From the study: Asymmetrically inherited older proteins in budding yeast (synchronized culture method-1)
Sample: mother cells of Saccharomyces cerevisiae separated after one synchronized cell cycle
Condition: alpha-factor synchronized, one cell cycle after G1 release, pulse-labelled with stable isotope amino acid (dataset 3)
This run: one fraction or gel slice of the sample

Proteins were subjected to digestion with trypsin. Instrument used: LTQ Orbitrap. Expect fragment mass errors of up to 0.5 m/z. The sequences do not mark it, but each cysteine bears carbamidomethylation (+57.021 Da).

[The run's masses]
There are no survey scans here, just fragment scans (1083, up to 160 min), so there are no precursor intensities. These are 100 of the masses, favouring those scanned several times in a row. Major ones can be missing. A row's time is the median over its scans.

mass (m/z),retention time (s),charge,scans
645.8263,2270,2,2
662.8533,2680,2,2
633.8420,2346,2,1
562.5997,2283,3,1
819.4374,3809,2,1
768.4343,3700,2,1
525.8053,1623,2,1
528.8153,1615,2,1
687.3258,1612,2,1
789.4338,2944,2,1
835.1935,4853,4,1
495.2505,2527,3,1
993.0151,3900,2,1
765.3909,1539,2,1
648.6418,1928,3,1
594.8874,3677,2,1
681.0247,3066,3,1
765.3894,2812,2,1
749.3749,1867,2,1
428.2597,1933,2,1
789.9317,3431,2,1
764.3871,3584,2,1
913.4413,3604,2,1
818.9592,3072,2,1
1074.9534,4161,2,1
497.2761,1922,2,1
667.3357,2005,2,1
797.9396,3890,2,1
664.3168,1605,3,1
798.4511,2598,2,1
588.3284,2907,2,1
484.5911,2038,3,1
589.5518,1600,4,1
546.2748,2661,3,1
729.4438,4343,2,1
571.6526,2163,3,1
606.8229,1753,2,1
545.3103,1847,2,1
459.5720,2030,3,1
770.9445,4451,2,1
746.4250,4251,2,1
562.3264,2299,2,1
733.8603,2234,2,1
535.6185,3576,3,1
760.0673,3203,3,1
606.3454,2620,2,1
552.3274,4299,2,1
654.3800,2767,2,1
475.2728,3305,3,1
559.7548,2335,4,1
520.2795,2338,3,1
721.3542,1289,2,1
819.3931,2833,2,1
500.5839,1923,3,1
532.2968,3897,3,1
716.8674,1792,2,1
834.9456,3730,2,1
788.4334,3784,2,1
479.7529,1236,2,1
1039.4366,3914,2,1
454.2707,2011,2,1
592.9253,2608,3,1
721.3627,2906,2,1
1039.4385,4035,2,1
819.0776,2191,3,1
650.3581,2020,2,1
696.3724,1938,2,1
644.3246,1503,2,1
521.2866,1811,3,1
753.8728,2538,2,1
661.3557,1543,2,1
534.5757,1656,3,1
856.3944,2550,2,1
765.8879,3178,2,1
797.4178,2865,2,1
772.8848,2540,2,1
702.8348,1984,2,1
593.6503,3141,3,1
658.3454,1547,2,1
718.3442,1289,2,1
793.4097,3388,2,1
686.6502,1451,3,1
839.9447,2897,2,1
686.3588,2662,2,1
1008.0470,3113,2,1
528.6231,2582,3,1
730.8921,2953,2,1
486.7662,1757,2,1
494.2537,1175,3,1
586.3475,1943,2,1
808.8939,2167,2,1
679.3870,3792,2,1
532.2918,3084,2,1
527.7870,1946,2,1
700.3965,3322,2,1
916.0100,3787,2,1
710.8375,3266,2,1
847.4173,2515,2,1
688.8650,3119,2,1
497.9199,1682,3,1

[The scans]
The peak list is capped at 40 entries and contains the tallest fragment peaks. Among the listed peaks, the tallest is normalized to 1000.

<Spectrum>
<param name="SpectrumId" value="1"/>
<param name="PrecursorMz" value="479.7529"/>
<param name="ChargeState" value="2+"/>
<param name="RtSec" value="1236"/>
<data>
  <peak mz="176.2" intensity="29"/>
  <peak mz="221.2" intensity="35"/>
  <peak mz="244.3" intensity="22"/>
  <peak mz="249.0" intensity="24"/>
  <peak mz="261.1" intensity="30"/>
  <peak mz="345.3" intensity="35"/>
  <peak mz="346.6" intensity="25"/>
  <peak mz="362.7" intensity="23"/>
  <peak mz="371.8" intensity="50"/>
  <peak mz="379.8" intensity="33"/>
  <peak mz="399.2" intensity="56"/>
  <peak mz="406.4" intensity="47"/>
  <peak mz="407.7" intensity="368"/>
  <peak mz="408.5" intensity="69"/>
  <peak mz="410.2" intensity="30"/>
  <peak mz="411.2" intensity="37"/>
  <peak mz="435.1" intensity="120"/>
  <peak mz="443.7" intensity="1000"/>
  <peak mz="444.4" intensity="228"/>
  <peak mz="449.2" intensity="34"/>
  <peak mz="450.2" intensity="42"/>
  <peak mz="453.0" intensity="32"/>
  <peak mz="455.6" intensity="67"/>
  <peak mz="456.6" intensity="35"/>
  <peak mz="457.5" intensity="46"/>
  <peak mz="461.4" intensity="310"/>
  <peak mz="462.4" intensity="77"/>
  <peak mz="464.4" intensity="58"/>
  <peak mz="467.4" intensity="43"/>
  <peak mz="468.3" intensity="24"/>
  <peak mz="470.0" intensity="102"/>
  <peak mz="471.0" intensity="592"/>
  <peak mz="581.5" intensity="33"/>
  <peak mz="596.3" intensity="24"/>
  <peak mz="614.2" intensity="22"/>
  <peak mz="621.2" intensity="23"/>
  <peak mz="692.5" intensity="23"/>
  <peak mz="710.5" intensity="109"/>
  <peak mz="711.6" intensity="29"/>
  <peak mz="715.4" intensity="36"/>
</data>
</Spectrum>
Ions assigned: 471.0 (prec-H2O²⁺) | 710.5 (y6) | 715.4 (b6) | 221.2 (a2) | 345.3 (y3) | 581.5 (y5) | 711.6 (y6 13C) | 596.3 (b5-H2O) | 692.5 (y6-H2O) | 244.3 (y2)
Leading candidate: FTEVHTPK - 95%
Source protein: Aspartate--tRNA ligase, cytoplasmic (DPS1, P04802)

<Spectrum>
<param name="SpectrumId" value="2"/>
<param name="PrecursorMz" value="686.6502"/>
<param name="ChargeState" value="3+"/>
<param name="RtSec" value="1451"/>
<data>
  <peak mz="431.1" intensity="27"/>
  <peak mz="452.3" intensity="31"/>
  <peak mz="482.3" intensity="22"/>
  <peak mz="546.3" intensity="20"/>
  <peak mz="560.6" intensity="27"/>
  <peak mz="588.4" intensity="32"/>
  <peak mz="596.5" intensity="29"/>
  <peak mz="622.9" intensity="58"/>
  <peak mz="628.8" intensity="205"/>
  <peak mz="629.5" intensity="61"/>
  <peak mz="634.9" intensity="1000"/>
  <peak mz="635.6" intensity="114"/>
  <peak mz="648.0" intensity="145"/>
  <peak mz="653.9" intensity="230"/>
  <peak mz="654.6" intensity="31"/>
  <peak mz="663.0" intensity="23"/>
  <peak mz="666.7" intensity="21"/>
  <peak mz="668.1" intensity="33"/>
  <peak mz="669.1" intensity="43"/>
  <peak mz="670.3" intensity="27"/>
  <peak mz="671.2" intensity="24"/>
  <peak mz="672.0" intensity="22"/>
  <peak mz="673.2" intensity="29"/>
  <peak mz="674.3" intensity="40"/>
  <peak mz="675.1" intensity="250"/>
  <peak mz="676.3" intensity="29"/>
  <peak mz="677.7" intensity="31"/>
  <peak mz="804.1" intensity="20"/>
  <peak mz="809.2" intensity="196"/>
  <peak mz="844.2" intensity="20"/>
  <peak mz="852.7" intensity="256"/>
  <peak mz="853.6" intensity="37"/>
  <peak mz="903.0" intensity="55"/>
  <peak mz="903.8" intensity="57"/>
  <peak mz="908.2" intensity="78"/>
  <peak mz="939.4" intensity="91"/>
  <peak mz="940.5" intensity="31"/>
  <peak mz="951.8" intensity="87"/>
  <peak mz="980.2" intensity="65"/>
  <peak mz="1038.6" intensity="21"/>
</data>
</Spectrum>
Ions assigned: 634.9 (y17³⁺) | 852.7 (y15²⁺ or y7) | 653.9 (y18³⁺) | 809.2 (y14²⁺) | 939.4 (y8) | 951.8 (y17²⁺) | 980.2 (y18²⁺) | 903.0 (y16²⁺) | 588.4 (y10²⁺) | 940.5 (y8 13C) | 452.3 (y3) | 560.6 (b11²⁺) | 1038.6 (y9)
Leading candidate: VGPTSGQQQHVSGNNDYNR - 99%
Source protein: Protein NAM8 (NAM8, Q00539)

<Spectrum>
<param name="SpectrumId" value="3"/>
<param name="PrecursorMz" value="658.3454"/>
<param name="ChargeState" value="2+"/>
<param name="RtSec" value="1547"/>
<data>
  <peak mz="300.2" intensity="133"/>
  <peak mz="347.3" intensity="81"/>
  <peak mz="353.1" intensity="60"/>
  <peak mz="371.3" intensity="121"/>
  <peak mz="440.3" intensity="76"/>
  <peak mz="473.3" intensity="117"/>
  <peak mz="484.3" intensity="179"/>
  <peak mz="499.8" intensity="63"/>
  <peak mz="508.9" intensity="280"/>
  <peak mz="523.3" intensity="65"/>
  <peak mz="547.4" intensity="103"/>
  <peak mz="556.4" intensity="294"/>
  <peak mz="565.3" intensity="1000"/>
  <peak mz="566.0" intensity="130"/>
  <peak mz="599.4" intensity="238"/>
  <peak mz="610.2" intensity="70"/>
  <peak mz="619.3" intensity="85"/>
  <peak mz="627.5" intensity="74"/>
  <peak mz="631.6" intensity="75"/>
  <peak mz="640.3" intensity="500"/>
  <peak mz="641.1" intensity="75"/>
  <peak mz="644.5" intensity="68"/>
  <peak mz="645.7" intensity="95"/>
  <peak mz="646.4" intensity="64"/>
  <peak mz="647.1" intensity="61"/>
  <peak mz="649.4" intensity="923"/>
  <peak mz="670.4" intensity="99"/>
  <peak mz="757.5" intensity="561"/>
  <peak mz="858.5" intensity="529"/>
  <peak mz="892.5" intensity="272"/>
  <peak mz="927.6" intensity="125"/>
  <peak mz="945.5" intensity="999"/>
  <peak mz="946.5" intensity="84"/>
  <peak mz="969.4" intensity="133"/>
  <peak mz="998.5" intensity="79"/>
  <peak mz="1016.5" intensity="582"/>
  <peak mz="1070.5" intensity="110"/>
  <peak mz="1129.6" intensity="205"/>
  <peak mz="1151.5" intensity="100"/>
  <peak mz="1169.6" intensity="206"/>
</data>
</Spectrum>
Ions assigned: 565.3 (y11²⁺) | 945.5 (y9) | 649.4 (prec-H2O²⁺) | 1016.5 (y10) | 757.5 (y7) | 858.5 (y8) | 556.4 (y11-H2O²⁺) | 508.9 (y10²⁺) | 599.4 (y5) | 1169.6 (b12) | 1129.6 (y11) | 484.3 (y4) | 969.4 (b10) | 300.2 (b3) | 927.6 (y9-H2O) | 371.3 (b4) | 473.3 (y9²⁺) | 1070.5 (b11) | 1151.5 (b12-H2O) | 670.4 (y6) | 946.5 (y9 13C) | 347.3 (y3) | 998.5 (y10-H2O) | 440.3 (b5-H2O) | 646.4 (b7) | 499.8 (y10-H2O²⁺) | 353.1 (b4-H2O)
Leading candidate: SVLASTSADHTVK - 99%
Source protein: Periodic tryptophan protein 1 (PWP1, P21304)

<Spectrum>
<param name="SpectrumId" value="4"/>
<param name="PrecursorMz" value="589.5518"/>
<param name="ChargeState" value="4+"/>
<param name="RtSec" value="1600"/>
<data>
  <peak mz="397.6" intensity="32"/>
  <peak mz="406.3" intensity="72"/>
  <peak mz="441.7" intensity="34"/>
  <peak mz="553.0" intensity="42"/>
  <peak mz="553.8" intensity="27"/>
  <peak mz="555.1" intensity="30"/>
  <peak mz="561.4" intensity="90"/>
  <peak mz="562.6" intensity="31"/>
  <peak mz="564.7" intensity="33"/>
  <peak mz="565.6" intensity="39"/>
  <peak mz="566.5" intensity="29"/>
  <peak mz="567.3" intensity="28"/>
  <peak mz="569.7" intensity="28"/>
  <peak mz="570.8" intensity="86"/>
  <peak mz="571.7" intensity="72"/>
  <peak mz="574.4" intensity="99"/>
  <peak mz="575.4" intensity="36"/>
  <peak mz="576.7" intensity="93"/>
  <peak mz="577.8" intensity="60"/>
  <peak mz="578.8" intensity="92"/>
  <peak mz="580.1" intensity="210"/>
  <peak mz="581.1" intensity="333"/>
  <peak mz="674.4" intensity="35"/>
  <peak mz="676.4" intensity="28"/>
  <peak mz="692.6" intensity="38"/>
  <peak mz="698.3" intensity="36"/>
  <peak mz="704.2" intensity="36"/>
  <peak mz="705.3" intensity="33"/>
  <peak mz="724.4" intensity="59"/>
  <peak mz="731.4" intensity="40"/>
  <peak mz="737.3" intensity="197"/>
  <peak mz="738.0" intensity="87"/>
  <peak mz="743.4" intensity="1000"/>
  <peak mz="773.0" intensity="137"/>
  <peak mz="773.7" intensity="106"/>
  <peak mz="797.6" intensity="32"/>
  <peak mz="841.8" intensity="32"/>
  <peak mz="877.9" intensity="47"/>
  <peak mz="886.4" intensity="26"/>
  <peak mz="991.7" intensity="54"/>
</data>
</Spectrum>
Ions assigned: 743.4 (y21³⁺) | 580.1 (y10²⁺) | 773.0 (y14²⁺) | 561.4 (y15³⁺) | 674.4 (b7) | 886.4 (b17²⁺)
Leading candidate: KGGSSQEHATVDRDTTTPIQVK - 99%
Source protein: Glutamine sensor PIB2 (PIB2, P53191)

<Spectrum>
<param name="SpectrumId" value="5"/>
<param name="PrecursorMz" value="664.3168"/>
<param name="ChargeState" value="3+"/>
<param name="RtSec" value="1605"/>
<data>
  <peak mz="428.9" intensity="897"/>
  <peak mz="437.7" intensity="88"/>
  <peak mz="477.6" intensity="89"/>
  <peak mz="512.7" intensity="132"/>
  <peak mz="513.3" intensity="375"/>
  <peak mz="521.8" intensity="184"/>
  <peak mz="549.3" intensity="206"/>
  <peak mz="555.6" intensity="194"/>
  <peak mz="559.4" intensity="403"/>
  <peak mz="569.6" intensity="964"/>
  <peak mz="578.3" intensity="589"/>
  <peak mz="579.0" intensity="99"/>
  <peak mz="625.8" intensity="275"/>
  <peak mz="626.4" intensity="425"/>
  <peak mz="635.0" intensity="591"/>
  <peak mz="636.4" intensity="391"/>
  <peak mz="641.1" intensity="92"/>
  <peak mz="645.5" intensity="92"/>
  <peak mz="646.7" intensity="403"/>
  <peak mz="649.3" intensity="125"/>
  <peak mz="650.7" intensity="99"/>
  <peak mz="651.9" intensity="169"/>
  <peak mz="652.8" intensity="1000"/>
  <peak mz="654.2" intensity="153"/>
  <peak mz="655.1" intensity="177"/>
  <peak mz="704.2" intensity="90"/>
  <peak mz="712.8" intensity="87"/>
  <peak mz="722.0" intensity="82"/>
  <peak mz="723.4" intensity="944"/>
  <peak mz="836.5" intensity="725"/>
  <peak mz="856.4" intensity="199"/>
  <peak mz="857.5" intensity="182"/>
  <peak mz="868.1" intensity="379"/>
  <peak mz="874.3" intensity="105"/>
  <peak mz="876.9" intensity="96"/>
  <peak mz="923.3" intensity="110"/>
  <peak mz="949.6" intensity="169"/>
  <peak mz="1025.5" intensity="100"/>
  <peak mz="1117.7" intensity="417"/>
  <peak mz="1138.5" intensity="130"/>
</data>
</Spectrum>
Ions assigned: 723.4 (y7) | 836.5 (y8) | 635.0 (b11²⁺) | 578.3 (b10²⁺) | 1117.7 (y11) | 559.4 (y11²⁺) | 636.4 (y6) | 868.1 (y16²⁺) | 625.8 (b11-H2O²⁺) | 549.3 (y5) | 856.4 (b7-H2O) | 521.8 (b9²⁺) | 949.6 (y9) | 923.3 (b17²⁺ or y17-H2O²⁺) | 874.3 (b7) | 1025.5 (b9-NH3) | 437.7 (b7²⁺) | 722.0 (b13²⁺)
Leading candidate: QQPHHMDPAIISSSNSNK - 90%
Source protein: PAB1-binding protein 1 (PBP1, P53297)

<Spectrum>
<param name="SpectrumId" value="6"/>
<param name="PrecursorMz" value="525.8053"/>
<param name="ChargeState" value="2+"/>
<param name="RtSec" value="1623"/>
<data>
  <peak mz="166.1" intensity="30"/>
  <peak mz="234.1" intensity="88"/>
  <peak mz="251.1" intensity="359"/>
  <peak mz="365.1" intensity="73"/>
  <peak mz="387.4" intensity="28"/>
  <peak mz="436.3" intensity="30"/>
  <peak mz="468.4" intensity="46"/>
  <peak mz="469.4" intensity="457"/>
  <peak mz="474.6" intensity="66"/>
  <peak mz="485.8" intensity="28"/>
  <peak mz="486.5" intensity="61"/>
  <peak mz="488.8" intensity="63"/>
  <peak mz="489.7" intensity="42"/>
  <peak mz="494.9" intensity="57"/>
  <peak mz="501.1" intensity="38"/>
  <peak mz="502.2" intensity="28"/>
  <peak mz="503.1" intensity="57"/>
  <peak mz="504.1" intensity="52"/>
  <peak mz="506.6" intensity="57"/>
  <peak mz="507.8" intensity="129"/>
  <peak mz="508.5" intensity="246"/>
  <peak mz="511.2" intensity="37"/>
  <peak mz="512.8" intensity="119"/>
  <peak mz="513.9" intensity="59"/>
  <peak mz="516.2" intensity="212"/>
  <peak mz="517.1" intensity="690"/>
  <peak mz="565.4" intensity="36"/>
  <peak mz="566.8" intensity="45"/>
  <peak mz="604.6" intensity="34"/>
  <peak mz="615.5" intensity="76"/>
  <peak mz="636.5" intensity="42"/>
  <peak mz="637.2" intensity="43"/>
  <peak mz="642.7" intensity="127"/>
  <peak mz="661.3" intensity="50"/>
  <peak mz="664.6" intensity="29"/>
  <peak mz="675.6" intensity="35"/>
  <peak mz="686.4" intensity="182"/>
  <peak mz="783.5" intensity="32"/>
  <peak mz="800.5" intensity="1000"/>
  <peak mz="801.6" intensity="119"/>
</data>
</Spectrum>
Ions assigned: 800.5 (y7) | 517.1 (prec-H2O²⁺) | 469.4 (y8²⁺) | 251.1 (b2) | 686.4 (y6) | 801.6 (y7 13C) | 234.1 (b2-NH3) | 615.5 (y5) | 365.1 (b3) | 486.5 (y4) | 468.4 (y4-H2O) | 565.4 (b5) | 783.5 (y7-NH3) | 436.3 (b4) | 387.4 (y3)
Leading candidate: IHNAEVLVR - 99%
Source protein: Ribosome-interacting GTPase 2 (RBG2, P53295)

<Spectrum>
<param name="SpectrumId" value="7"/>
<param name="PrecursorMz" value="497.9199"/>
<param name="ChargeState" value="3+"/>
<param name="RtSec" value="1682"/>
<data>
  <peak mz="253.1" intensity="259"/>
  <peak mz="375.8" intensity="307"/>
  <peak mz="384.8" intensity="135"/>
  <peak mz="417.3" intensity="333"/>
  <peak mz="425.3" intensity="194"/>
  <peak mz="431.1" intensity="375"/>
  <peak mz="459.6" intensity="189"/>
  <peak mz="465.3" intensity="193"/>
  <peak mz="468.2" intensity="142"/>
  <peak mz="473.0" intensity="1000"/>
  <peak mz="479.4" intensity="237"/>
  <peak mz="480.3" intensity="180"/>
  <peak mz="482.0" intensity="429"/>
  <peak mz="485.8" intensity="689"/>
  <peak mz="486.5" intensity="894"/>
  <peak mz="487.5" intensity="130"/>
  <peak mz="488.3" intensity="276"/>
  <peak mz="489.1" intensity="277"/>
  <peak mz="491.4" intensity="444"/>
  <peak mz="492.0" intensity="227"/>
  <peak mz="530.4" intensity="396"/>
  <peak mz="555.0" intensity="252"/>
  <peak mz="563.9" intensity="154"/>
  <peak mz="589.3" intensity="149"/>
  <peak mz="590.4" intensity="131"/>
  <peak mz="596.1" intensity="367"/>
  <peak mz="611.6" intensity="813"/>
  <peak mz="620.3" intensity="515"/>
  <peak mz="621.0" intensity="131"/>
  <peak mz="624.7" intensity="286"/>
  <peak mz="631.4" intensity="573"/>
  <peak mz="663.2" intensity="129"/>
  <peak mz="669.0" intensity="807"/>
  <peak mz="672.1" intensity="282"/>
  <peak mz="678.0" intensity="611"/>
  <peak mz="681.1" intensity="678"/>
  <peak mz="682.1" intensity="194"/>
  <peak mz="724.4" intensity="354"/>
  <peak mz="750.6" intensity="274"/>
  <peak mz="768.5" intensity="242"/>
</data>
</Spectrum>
Ions assigned: 678.0 (y11²⁺) | 631.4 (y5) | 620.3 (y10²⁺) | 482.0 (b8²⁺) | 530.4 (y4) | 431.1 (b7²⁺) | 724.4 (b6) | 417.3 (y3) | 253.1 (b2) | 555.0 (y9-H2O²⁺) | 768.5 (y6) | 492.0 (prec-H2O³⁺) | 465.3 (b4) | 563.9 (y9²⁺) | 384.8 (y6²⁺)
Leading candidate: HDLVMQHTLQNR - 99%
Source protein: Mitochondrial escape protein 2 (YME2, P32843)

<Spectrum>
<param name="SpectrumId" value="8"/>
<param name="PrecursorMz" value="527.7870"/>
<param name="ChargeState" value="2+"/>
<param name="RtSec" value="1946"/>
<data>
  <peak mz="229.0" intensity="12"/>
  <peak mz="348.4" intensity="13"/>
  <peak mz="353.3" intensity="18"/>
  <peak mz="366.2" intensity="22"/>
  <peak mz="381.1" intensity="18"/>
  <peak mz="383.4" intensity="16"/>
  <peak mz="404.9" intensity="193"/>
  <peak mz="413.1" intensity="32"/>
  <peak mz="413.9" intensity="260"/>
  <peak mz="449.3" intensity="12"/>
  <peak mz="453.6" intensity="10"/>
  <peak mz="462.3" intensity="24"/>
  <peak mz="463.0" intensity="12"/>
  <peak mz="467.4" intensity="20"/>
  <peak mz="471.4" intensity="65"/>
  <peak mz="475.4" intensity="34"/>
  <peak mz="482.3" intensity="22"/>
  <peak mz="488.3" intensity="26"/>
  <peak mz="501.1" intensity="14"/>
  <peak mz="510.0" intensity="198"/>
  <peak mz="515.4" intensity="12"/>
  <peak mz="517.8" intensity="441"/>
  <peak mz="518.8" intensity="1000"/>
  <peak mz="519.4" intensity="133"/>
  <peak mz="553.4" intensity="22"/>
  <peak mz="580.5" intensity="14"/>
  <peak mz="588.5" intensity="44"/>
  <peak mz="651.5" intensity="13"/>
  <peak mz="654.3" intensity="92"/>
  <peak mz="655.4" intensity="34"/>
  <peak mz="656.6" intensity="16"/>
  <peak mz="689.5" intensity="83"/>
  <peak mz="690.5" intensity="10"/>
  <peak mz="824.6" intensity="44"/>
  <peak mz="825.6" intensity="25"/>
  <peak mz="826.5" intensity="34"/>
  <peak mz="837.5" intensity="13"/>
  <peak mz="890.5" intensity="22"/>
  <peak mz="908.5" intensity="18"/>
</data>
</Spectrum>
Ions assigned: 518.8 (prec-H2O²⁺) | 413.9 (y7²⁺) | 404.9 (y7-H2O²⁺) | 689.5 (y6) | 471.4 (y8²⁺) | 588.5 (y5) | 826.5 (y7) | 475.4 (y4) | 462.3 (y8-H2O²⁺) | 890.5 (b8-H2O) | 366.2 (b3) | 908.5 (b8) | 837.5 (b7) | 690.5 (y6 13C)
Leading candidate: IDHTIAWAK - 99%
Source protein: Ubiquitin-activating enzyme E1 1 (UBA1, P22515)

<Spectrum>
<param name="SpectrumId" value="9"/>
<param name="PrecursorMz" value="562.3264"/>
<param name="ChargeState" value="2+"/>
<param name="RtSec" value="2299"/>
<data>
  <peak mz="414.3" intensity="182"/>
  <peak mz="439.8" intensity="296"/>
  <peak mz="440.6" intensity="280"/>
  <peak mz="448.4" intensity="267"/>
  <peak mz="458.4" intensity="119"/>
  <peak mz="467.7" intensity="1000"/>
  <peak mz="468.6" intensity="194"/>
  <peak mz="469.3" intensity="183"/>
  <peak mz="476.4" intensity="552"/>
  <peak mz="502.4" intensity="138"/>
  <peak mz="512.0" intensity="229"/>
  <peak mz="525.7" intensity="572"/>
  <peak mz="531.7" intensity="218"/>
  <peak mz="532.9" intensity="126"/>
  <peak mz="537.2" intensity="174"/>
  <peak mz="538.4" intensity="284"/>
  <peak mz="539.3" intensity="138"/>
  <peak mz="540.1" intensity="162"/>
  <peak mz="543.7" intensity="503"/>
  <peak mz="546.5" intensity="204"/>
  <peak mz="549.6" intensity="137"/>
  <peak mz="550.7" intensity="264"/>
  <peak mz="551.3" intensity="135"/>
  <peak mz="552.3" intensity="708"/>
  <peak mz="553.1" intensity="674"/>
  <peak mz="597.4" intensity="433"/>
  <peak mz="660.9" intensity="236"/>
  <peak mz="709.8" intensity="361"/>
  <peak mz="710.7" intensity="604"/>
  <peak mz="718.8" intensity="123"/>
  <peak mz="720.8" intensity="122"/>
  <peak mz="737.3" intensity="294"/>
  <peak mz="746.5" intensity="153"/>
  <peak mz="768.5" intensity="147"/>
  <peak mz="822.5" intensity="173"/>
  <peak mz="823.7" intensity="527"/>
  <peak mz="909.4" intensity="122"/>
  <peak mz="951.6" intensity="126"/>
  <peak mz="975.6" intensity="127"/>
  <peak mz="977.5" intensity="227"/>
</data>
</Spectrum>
Ions assigned: 710.7 (y6) | 476.4 (y8²⁺) | 823.7 (y7) | 597.4 (y5) | 512.0 (y9²⁺) | 977.5 (b9) | 414.3 (b4) | 822.5 (b8-H2O) | 951.6 (y8)
Leading candidate: TAQLIEALHK - 99%
Source protein: Multisite-specific tRNA:(cytosine-C(5))-methyltransferase (NCL1, P38205)

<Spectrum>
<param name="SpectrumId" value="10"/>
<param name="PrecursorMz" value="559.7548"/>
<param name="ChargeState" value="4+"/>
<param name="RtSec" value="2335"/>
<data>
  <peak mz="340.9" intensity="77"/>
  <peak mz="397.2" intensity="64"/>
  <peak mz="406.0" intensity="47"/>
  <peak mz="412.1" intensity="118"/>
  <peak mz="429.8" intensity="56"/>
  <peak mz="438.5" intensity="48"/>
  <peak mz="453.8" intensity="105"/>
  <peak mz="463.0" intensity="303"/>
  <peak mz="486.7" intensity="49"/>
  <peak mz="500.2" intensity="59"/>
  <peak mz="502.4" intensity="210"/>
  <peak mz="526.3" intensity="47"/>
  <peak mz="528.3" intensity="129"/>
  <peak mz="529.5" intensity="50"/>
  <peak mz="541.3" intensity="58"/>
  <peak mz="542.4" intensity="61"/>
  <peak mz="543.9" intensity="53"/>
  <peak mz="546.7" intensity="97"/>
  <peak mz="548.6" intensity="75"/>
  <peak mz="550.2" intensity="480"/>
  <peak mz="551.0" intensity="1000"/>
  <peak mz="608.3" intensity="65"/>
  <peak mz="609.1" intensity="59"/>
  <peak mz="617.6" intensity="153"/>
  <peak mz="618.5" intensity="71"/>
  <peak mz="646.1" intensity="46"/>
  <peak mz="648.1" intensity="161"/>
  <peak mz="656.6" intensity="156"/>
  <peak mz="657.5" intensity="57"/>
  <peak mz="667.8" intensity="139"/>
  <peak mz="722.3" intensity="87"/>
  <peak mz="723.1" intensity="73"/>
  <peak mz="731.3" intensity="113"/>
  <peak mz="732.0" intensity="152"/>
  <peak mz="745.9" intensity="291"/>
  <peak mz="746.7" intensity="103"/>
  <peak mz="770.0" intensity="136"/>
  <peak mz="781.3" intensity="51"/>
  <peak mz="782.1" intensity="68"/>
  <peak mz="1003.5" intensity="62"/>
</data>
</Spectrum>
Ions assigned: 463.0 (b9²⁺) | 502.4 (y8²⁺) | 648.1 (y11-H2O²⁺) | 617.6 (b12²⁺) | 770.0 (y13-H2O²⁺) | 412.1 (b12³⁺) | 731.3 (b14²⁺) | 453.8 (y7²⁺ or b9-H2O²⁺) | 722.3 (b14-H2O²⁺) | 340.9 (b7²⁺) | 608.3 (b12-H2O²⁺) | 1003.5 (y8) | 781.3 (a8)
Leading candidate: GGGHHSFEDAHTPMLQMYSK[+6.0201] - 45%
Source protein: Fatty acid synthase subunit beta (FAS1, P07149), if the peptide is right

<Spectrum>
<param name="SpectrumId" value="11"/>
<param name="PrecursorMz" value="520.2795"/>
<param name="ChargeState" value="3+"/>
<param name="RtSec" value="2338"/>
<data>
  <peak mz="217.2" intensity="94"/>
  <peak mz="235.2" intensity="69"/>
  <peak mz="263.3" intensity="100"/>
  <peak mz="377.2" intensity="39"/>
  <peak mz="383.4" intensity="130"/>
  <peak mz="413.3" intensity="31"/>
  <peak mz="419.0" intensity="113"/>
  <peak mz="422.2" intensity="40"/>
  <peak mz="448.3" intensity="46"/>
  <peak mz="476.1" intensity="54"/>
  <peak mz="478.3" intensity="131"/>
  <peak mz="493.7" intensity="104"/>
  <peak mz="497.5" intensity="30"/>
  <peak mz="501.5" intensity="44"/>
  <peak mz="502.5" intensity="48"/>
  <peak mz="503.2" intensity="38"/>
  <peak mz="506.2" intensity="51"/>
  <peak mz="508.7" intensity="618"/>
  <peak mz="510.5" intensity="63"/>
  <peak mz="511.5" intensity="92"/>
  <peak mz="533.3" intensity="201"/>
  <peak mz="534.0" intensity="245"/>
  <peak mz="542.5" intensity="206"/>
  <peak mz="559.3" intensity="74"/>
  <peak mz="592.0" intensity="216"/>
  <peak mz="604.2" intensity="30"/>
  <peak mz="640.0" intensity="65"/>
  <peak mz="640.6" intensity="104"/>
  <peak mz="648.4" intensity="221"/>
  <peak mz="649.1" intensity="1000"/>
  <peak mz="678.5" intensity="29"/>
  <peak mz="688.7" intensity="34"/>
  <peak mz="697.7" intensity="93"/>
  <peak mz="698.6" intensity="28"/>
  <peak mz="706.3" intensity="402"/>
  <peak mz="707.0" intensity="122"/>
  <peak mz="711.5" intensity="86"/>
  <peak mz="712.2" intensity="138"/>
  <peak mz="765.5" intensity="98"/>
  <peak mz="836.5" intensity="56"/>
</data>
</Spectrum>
Ions assigned: 649.1 (y12²⁺) | 706.3 (y13²⁺) | 592.0 (y11²⁺) | 542.5 (y10²⁺) | 533.3 (y10-H2O²⁺) | 478.3 (y9²⁺) | 263.3 (b2) | 217.2 (y2-NH3) | 235.2 (a2) | 640.0 (y12-H2O²⁺) | 476.1 (b4) | 377.2 (b3) | 604.2 (b5)
Leading candidate: FDNVQLASLHSISK - 99%
Source protein: Inactive alanine aminotransferase (ALT2, P52892)

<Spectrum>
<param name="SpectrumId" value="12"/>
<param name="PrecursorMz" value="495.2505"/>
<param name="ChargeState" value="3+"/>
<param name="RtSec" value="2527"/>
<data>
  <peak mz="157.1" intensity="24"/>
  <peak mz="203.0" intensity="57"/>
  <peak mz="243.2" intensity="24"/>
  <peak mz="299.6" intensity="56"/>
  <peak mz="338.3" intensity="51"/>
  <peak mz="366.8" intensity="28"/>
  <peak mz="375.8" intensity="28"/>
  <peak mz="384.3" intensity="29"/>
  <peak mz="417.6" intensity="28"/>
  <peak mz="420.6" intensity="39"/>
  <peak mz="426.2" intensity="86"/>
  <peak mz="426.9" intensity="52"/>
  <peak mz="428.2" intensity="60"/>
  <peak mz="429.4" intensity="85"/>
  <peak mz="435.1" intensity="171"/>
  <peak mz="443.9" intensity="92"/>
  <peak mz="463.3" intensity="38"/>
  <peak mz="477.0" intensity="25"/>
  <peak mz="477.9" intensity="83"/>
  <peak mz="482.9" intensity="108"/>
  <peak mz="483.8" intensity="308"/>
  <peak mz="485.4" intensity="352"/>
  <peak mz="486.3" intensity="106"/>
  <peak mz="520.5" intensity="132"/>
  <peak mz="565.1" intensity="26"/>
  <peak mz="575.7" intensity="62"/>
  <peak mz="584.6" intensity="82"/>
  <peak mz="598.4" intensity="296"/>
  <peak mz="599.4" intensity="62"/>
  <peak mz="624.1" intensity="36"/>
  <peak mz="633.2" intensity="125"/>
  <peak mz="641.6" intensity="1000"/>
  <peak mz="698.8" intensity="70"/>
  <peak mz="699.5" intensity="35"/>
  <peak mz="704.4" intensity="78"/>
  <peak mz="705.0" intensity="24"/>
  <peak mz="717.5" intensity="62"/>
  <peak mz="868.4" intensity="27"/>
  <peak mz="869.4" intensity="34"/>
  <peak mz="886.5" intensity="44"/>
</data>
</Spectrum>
Ions assigned: 641.6 (y10²⁺) | 520.5 (y8²⁺) | 584.6 (y9²⁺) | 698.8 (y11²⁺) | 717.5 (y5) | 203.0 (b2) | 463.3 (y7²⁺)
Leading candidate: SDNQNHALIFYR[+6.0201] - 99%
Source protein: 1,3-beta-glucan synthase component FKS1 (FKS1, P38631) (or a close relative)

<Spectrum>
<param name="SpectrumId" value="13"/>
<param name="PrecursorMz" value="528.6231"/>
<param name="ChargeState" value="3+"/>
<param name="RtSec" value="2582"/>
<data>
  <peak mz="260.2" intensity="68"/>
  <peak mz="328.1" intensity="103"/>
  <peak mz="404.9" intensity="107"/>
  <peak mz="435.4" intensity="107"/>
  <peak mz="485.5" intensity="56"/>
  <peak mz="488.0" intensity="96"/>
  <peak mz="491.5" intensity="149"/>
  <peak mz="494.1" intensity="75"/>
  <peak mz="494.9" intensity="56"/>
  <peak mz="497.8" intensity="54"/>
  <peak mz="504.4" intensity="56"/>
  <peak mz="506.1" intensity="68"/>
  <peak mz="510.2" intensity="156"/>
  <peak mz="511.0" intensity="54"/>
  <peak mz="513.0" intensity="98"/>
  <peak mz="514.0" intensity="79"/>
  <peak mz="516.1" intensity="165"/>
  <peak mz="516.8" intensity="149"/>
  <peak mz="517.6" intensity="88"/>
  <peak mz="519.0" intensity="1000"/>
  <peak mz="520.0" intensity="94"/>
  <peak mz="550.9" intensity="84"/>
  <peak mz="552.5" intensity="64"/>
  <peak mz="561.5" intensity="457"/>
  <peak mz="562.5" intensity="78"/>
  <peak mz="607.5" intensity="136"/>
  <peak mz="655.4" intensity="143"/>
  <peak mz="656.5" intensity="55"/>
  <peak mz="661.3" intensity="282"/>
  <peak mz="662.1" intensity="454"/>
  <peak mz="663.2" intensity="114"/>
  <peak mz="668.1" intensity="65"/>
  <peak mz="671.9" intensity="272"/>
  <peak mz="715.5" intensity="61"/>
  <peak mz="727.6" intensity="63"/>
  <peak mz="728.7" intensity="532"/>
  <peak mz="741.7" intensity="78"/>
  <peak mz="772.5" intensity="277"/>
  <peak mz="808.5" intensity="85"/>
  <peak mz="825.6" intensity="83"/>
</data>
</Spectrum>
Ions assigned: 728.7 (y12²⁺) | 671.9 (y11²⁺) | 655.4 (y5) | 607.5 (y10²⁺) | 328.1 (y5²⁺) | 550.9 (y9²⁺) | 494.1 (y8²⁺) | 656.5 (y5 13C)
Leading candidate: KLELINSMHETIR - 99%
Source protein: Coatomer subunit alpha (COP1, P53622)

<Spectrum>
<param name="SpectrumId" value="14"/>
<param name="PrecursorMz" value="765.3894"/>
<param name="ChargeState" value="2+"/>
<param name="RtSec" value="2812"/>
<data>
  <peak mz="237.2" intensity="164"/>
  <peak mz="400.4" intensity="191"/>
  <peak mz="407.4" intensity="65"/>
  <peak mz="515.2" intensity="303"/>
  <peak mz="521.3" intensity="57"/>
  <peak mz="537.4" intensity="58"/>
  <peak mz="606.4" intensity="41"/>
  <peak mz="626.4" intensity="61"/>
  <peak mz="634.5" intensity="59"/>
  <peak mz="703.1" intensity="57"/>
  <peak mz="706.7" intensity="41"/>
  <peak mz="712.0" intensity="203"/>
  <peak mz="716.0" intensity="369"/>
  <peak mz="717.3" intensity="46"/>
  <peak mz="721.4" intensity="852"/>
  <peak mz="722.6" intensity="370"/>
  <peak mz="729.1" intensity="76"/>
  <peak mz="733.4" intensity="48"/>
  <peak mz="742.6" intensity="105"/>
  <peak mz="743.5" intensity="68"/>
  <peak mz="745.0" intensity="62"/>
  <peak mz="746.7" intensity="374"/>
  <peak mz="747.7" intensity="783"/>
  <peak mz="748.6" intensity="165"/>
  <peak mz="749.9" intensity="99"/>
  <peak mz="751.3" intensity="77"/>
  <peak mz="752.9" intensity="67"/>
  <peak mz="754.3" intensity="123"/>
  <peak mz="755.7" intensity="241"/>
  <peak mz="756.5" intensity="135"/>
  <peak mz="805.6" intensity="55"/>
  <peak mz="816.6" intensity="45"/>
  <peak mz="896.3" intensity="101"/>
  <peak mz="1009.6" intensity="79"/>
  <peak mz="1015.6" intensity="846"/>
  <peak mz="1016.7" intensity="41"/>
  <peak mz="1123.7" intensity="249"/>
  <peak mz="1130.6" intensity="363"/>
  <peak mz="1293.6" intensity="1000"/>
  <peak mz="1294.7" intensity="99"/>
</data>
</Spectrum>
Ions assigned: 1293.6 (y11) | 1015.6 (y9) | 747.7 (y6) | 716.0 (y12²⁺) | 1130.6 (y10) | 515.2 (b4) | 1123.7 (b10) | 400.4 (b3) | 748.6 (y6 13C) | 237.2 (b2) | 896.3 (b8) | 1294.7 (y11 13C) | 1009.6 (b9) | 407.4 (y3) | 634.5 (y5) | 521.3 (y4) | 1016.7 (y9 13C)
Leading candidate: VHYDPNGILNPYK - 99%
Source protein: D-2-hydroxyglutarate--pyruvate transhydrogenase DLD2 (DLD2, P46681)

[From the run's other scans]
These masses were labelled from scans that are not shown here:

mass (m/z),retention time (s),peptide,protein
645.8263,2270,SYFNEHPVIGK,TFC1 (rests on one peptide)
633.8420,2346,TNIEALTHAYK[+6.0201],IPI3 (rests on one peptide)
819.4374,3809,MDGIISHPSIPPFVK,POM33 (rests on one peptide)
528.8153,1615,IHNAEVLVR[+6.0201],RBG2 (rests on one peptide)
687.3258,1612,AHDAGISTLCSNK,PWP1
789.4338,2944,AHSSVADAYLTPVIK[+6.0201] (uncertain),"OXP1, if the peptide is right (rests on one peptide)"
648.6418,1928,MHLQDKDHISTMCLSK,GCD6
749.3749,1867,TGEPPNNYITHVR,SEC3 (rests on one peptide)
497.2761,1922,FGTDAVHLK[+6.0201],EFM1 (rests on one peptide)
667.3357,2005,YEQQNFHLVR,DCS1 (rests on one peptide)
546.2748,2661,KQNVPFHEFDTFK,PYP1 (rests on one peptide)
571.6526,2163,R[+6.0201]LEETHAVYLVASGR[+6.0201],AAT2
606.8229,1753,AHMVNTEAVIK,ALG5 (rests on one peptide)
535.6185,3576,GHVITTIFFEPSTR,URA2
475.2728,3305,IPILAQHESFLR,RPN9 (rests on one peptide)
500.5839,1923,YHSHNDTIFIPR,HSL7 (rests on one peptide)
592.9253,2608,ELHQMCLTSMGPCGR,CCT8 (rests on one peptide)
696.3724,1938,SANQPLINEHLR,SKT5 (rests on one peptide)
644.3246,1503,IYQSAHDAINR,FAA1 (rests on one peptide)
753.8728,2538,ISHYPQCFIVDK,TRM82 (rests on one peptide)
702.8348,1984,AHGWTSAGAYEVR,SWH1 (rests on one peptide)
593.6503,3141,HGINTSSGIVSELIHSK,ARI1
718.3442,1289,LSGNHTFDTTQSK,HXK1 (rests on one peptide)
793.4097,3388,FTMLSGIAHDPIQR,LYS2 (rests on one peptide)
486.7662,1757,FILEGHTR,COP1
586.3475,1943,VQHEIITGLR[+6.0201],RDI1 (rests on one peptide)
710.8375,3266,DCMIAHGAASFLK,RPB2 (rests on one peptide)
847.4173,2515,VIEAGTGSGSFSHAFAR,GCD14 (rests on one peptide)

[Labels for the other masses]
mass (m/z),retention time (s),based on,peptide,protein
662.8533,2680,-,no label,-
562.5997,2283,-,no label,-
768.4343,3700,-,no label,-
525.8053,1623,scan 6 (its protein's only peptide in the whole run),IHNAEVLVR,RBG2 (rests on one peptide)
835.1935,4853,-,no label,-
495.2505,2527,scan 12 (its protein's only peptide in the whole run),SDNQNHALIFYR[+6.0201],FKS1 (or a close relative) (rests on one peptide)
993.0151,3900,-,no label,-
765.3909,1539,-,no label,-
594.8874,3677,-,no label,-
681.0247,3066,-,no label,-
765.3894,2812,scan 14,VHYDPNGILNPYK,DLD2
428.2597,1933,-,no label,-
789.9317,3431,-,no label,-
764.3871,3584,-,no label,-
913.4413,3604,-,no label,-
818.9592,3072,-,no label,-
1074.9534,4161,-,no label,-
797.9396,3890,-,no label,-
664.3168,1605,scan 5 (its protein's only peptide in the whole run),QQPHHMDPAIISSSNSNK,PBP1 (rests on one peptide)
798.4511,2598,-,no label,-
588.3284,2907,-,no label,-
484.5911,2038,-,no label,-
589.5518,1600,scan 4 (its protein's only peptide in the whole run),KGGSSQEHATVDRDTTTPIQVK,PIB2 (rests on one peptide)
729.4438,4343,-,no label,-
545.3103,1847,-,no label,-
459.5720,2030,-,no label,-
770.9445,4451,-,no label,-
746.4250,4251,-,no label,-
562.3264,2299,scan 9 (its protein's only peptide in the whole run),TAQLIEALHK,NCL1 (rests on one peptide)
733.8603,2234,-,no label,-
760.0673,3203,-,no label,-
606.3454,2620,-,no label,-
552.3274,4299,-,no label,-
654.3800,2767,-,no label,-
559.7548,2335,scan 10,GGGHHSFEDAHTPMLQMYSK[+6.0201] (only a guess),"FAS1, if the peptide is right"
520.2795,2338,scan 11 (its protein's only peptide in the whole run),FDNVQLASLHSISK,ALT2 (rests on one peptide)
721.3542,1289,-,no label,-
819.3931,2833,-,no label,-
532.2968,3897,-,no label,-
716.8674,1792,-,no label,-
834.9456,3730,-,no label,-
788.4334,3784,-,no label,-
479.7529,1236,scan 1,FTEVHTPK,DPS1
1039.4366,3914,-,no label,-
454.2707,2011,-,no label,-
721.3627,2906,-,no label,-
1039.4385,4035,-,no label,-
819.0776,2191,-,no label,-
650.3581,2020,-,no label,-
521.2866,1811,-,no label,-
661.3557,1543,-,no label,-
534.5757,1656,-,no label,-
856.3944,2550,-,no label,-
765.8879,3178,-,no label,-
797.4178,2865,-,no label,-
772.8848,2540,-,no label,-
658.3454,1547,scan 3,SVLASTSADHTVK,PWP1
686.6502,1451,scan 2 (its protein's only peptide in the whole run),VGPTSGQQQHVSGNNDYNR,NAM8 (rests on one peptide)
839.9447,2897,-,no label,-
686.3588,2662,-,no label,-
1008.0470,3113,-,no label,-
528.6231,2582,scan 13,KLELINSMHETIR,COP1
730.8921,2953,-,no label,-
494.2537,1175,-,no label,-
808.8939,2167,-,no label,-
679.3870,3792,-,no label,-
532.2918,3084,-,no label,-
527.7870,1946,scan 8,IDHTIAWAK,UBA1
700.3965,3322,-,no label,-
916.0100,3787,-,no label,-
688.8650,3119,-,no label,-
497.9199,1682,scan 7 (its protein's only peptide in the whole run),HDLVMQHTLQNR,YME2 (rests on one peptide)

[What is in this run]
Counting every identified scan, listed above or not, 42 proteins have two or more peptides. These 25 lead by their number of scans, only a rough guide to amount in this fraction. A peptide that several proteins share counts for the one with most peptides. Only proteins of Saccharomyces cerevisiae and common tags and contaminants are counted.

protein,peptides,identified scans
"Elongation factor 1-alpha (TEF1, P02994)",2,116
"Phosphoglycerate kinase (PGK1, P00560)",3,76
"Pyruvate kinase 1 (CDC19, P00549)",2,22
"Large ribosomal subunit protein uL4B (RPL4B, P49626)",3,12
"Small ribosomal subunit protein eS8A (RPS8A, P0CX39)",3,5
"Fatty acid synthase subunit beta (FAS1, P07149)",3,5
"Fructose-bisphosphate aldolase (FBA1, P14540)",2,5
"Golgi to ER traffic protein 4 (GET4, Q12125)",2,4
"Translation initiation factor eIF2B subunit epsilon (GCD6, P32501)",2,4
"Multifunctional protein URA2 (URA2, P07259)",3,3
"Periodic tryptophan protein 1 (PWP1, P21304)",2,3
"Ribosome-associated molecular chaperone SSB2 (SSB2, P40150) (or a close relative)",2,3
"Glutamine--tRNA ligase (GLN4, P13188)",2,3
"Coatomer subunit alpha (COP1, P53622)",2,3
"Small ribosomal subunit protein eS1B (RPS1B, P23248)",2,3
"Threonine--tRNA ligase, cytoplasmic (THS1, P04801)",2,3
"Adenosylhomocysteinase (SAH1, P39954)",2,3
"Argininosuccinate lyase (ARG4, P04076)",2,3
"D-2-hydroxyglutarate--pyruvate transhydrogenase DLD2 (DLD2, P46681)",2,3
"Glutamate synthase [NADH] (GLT1, Q12680)",2,3
"GMP synthase [glutamine-hydrolyzing] (GUA1, P38625)",2,3
"5-methyltetrahydropteroyltriglutamate--homocysteine methyltransferase (MET6, P05694)",2,3
"3-isopropylmalate dehydratase (LEU1, P07264)",2,2
"Transposon Ty1-GR2 Gag-Pol polyprotein (TY1B-GR2, Q12269) (or a close relative)",2,2
"NADPH-dependent aldehyde reductase ARI1 (ARI1, P53111)",2,2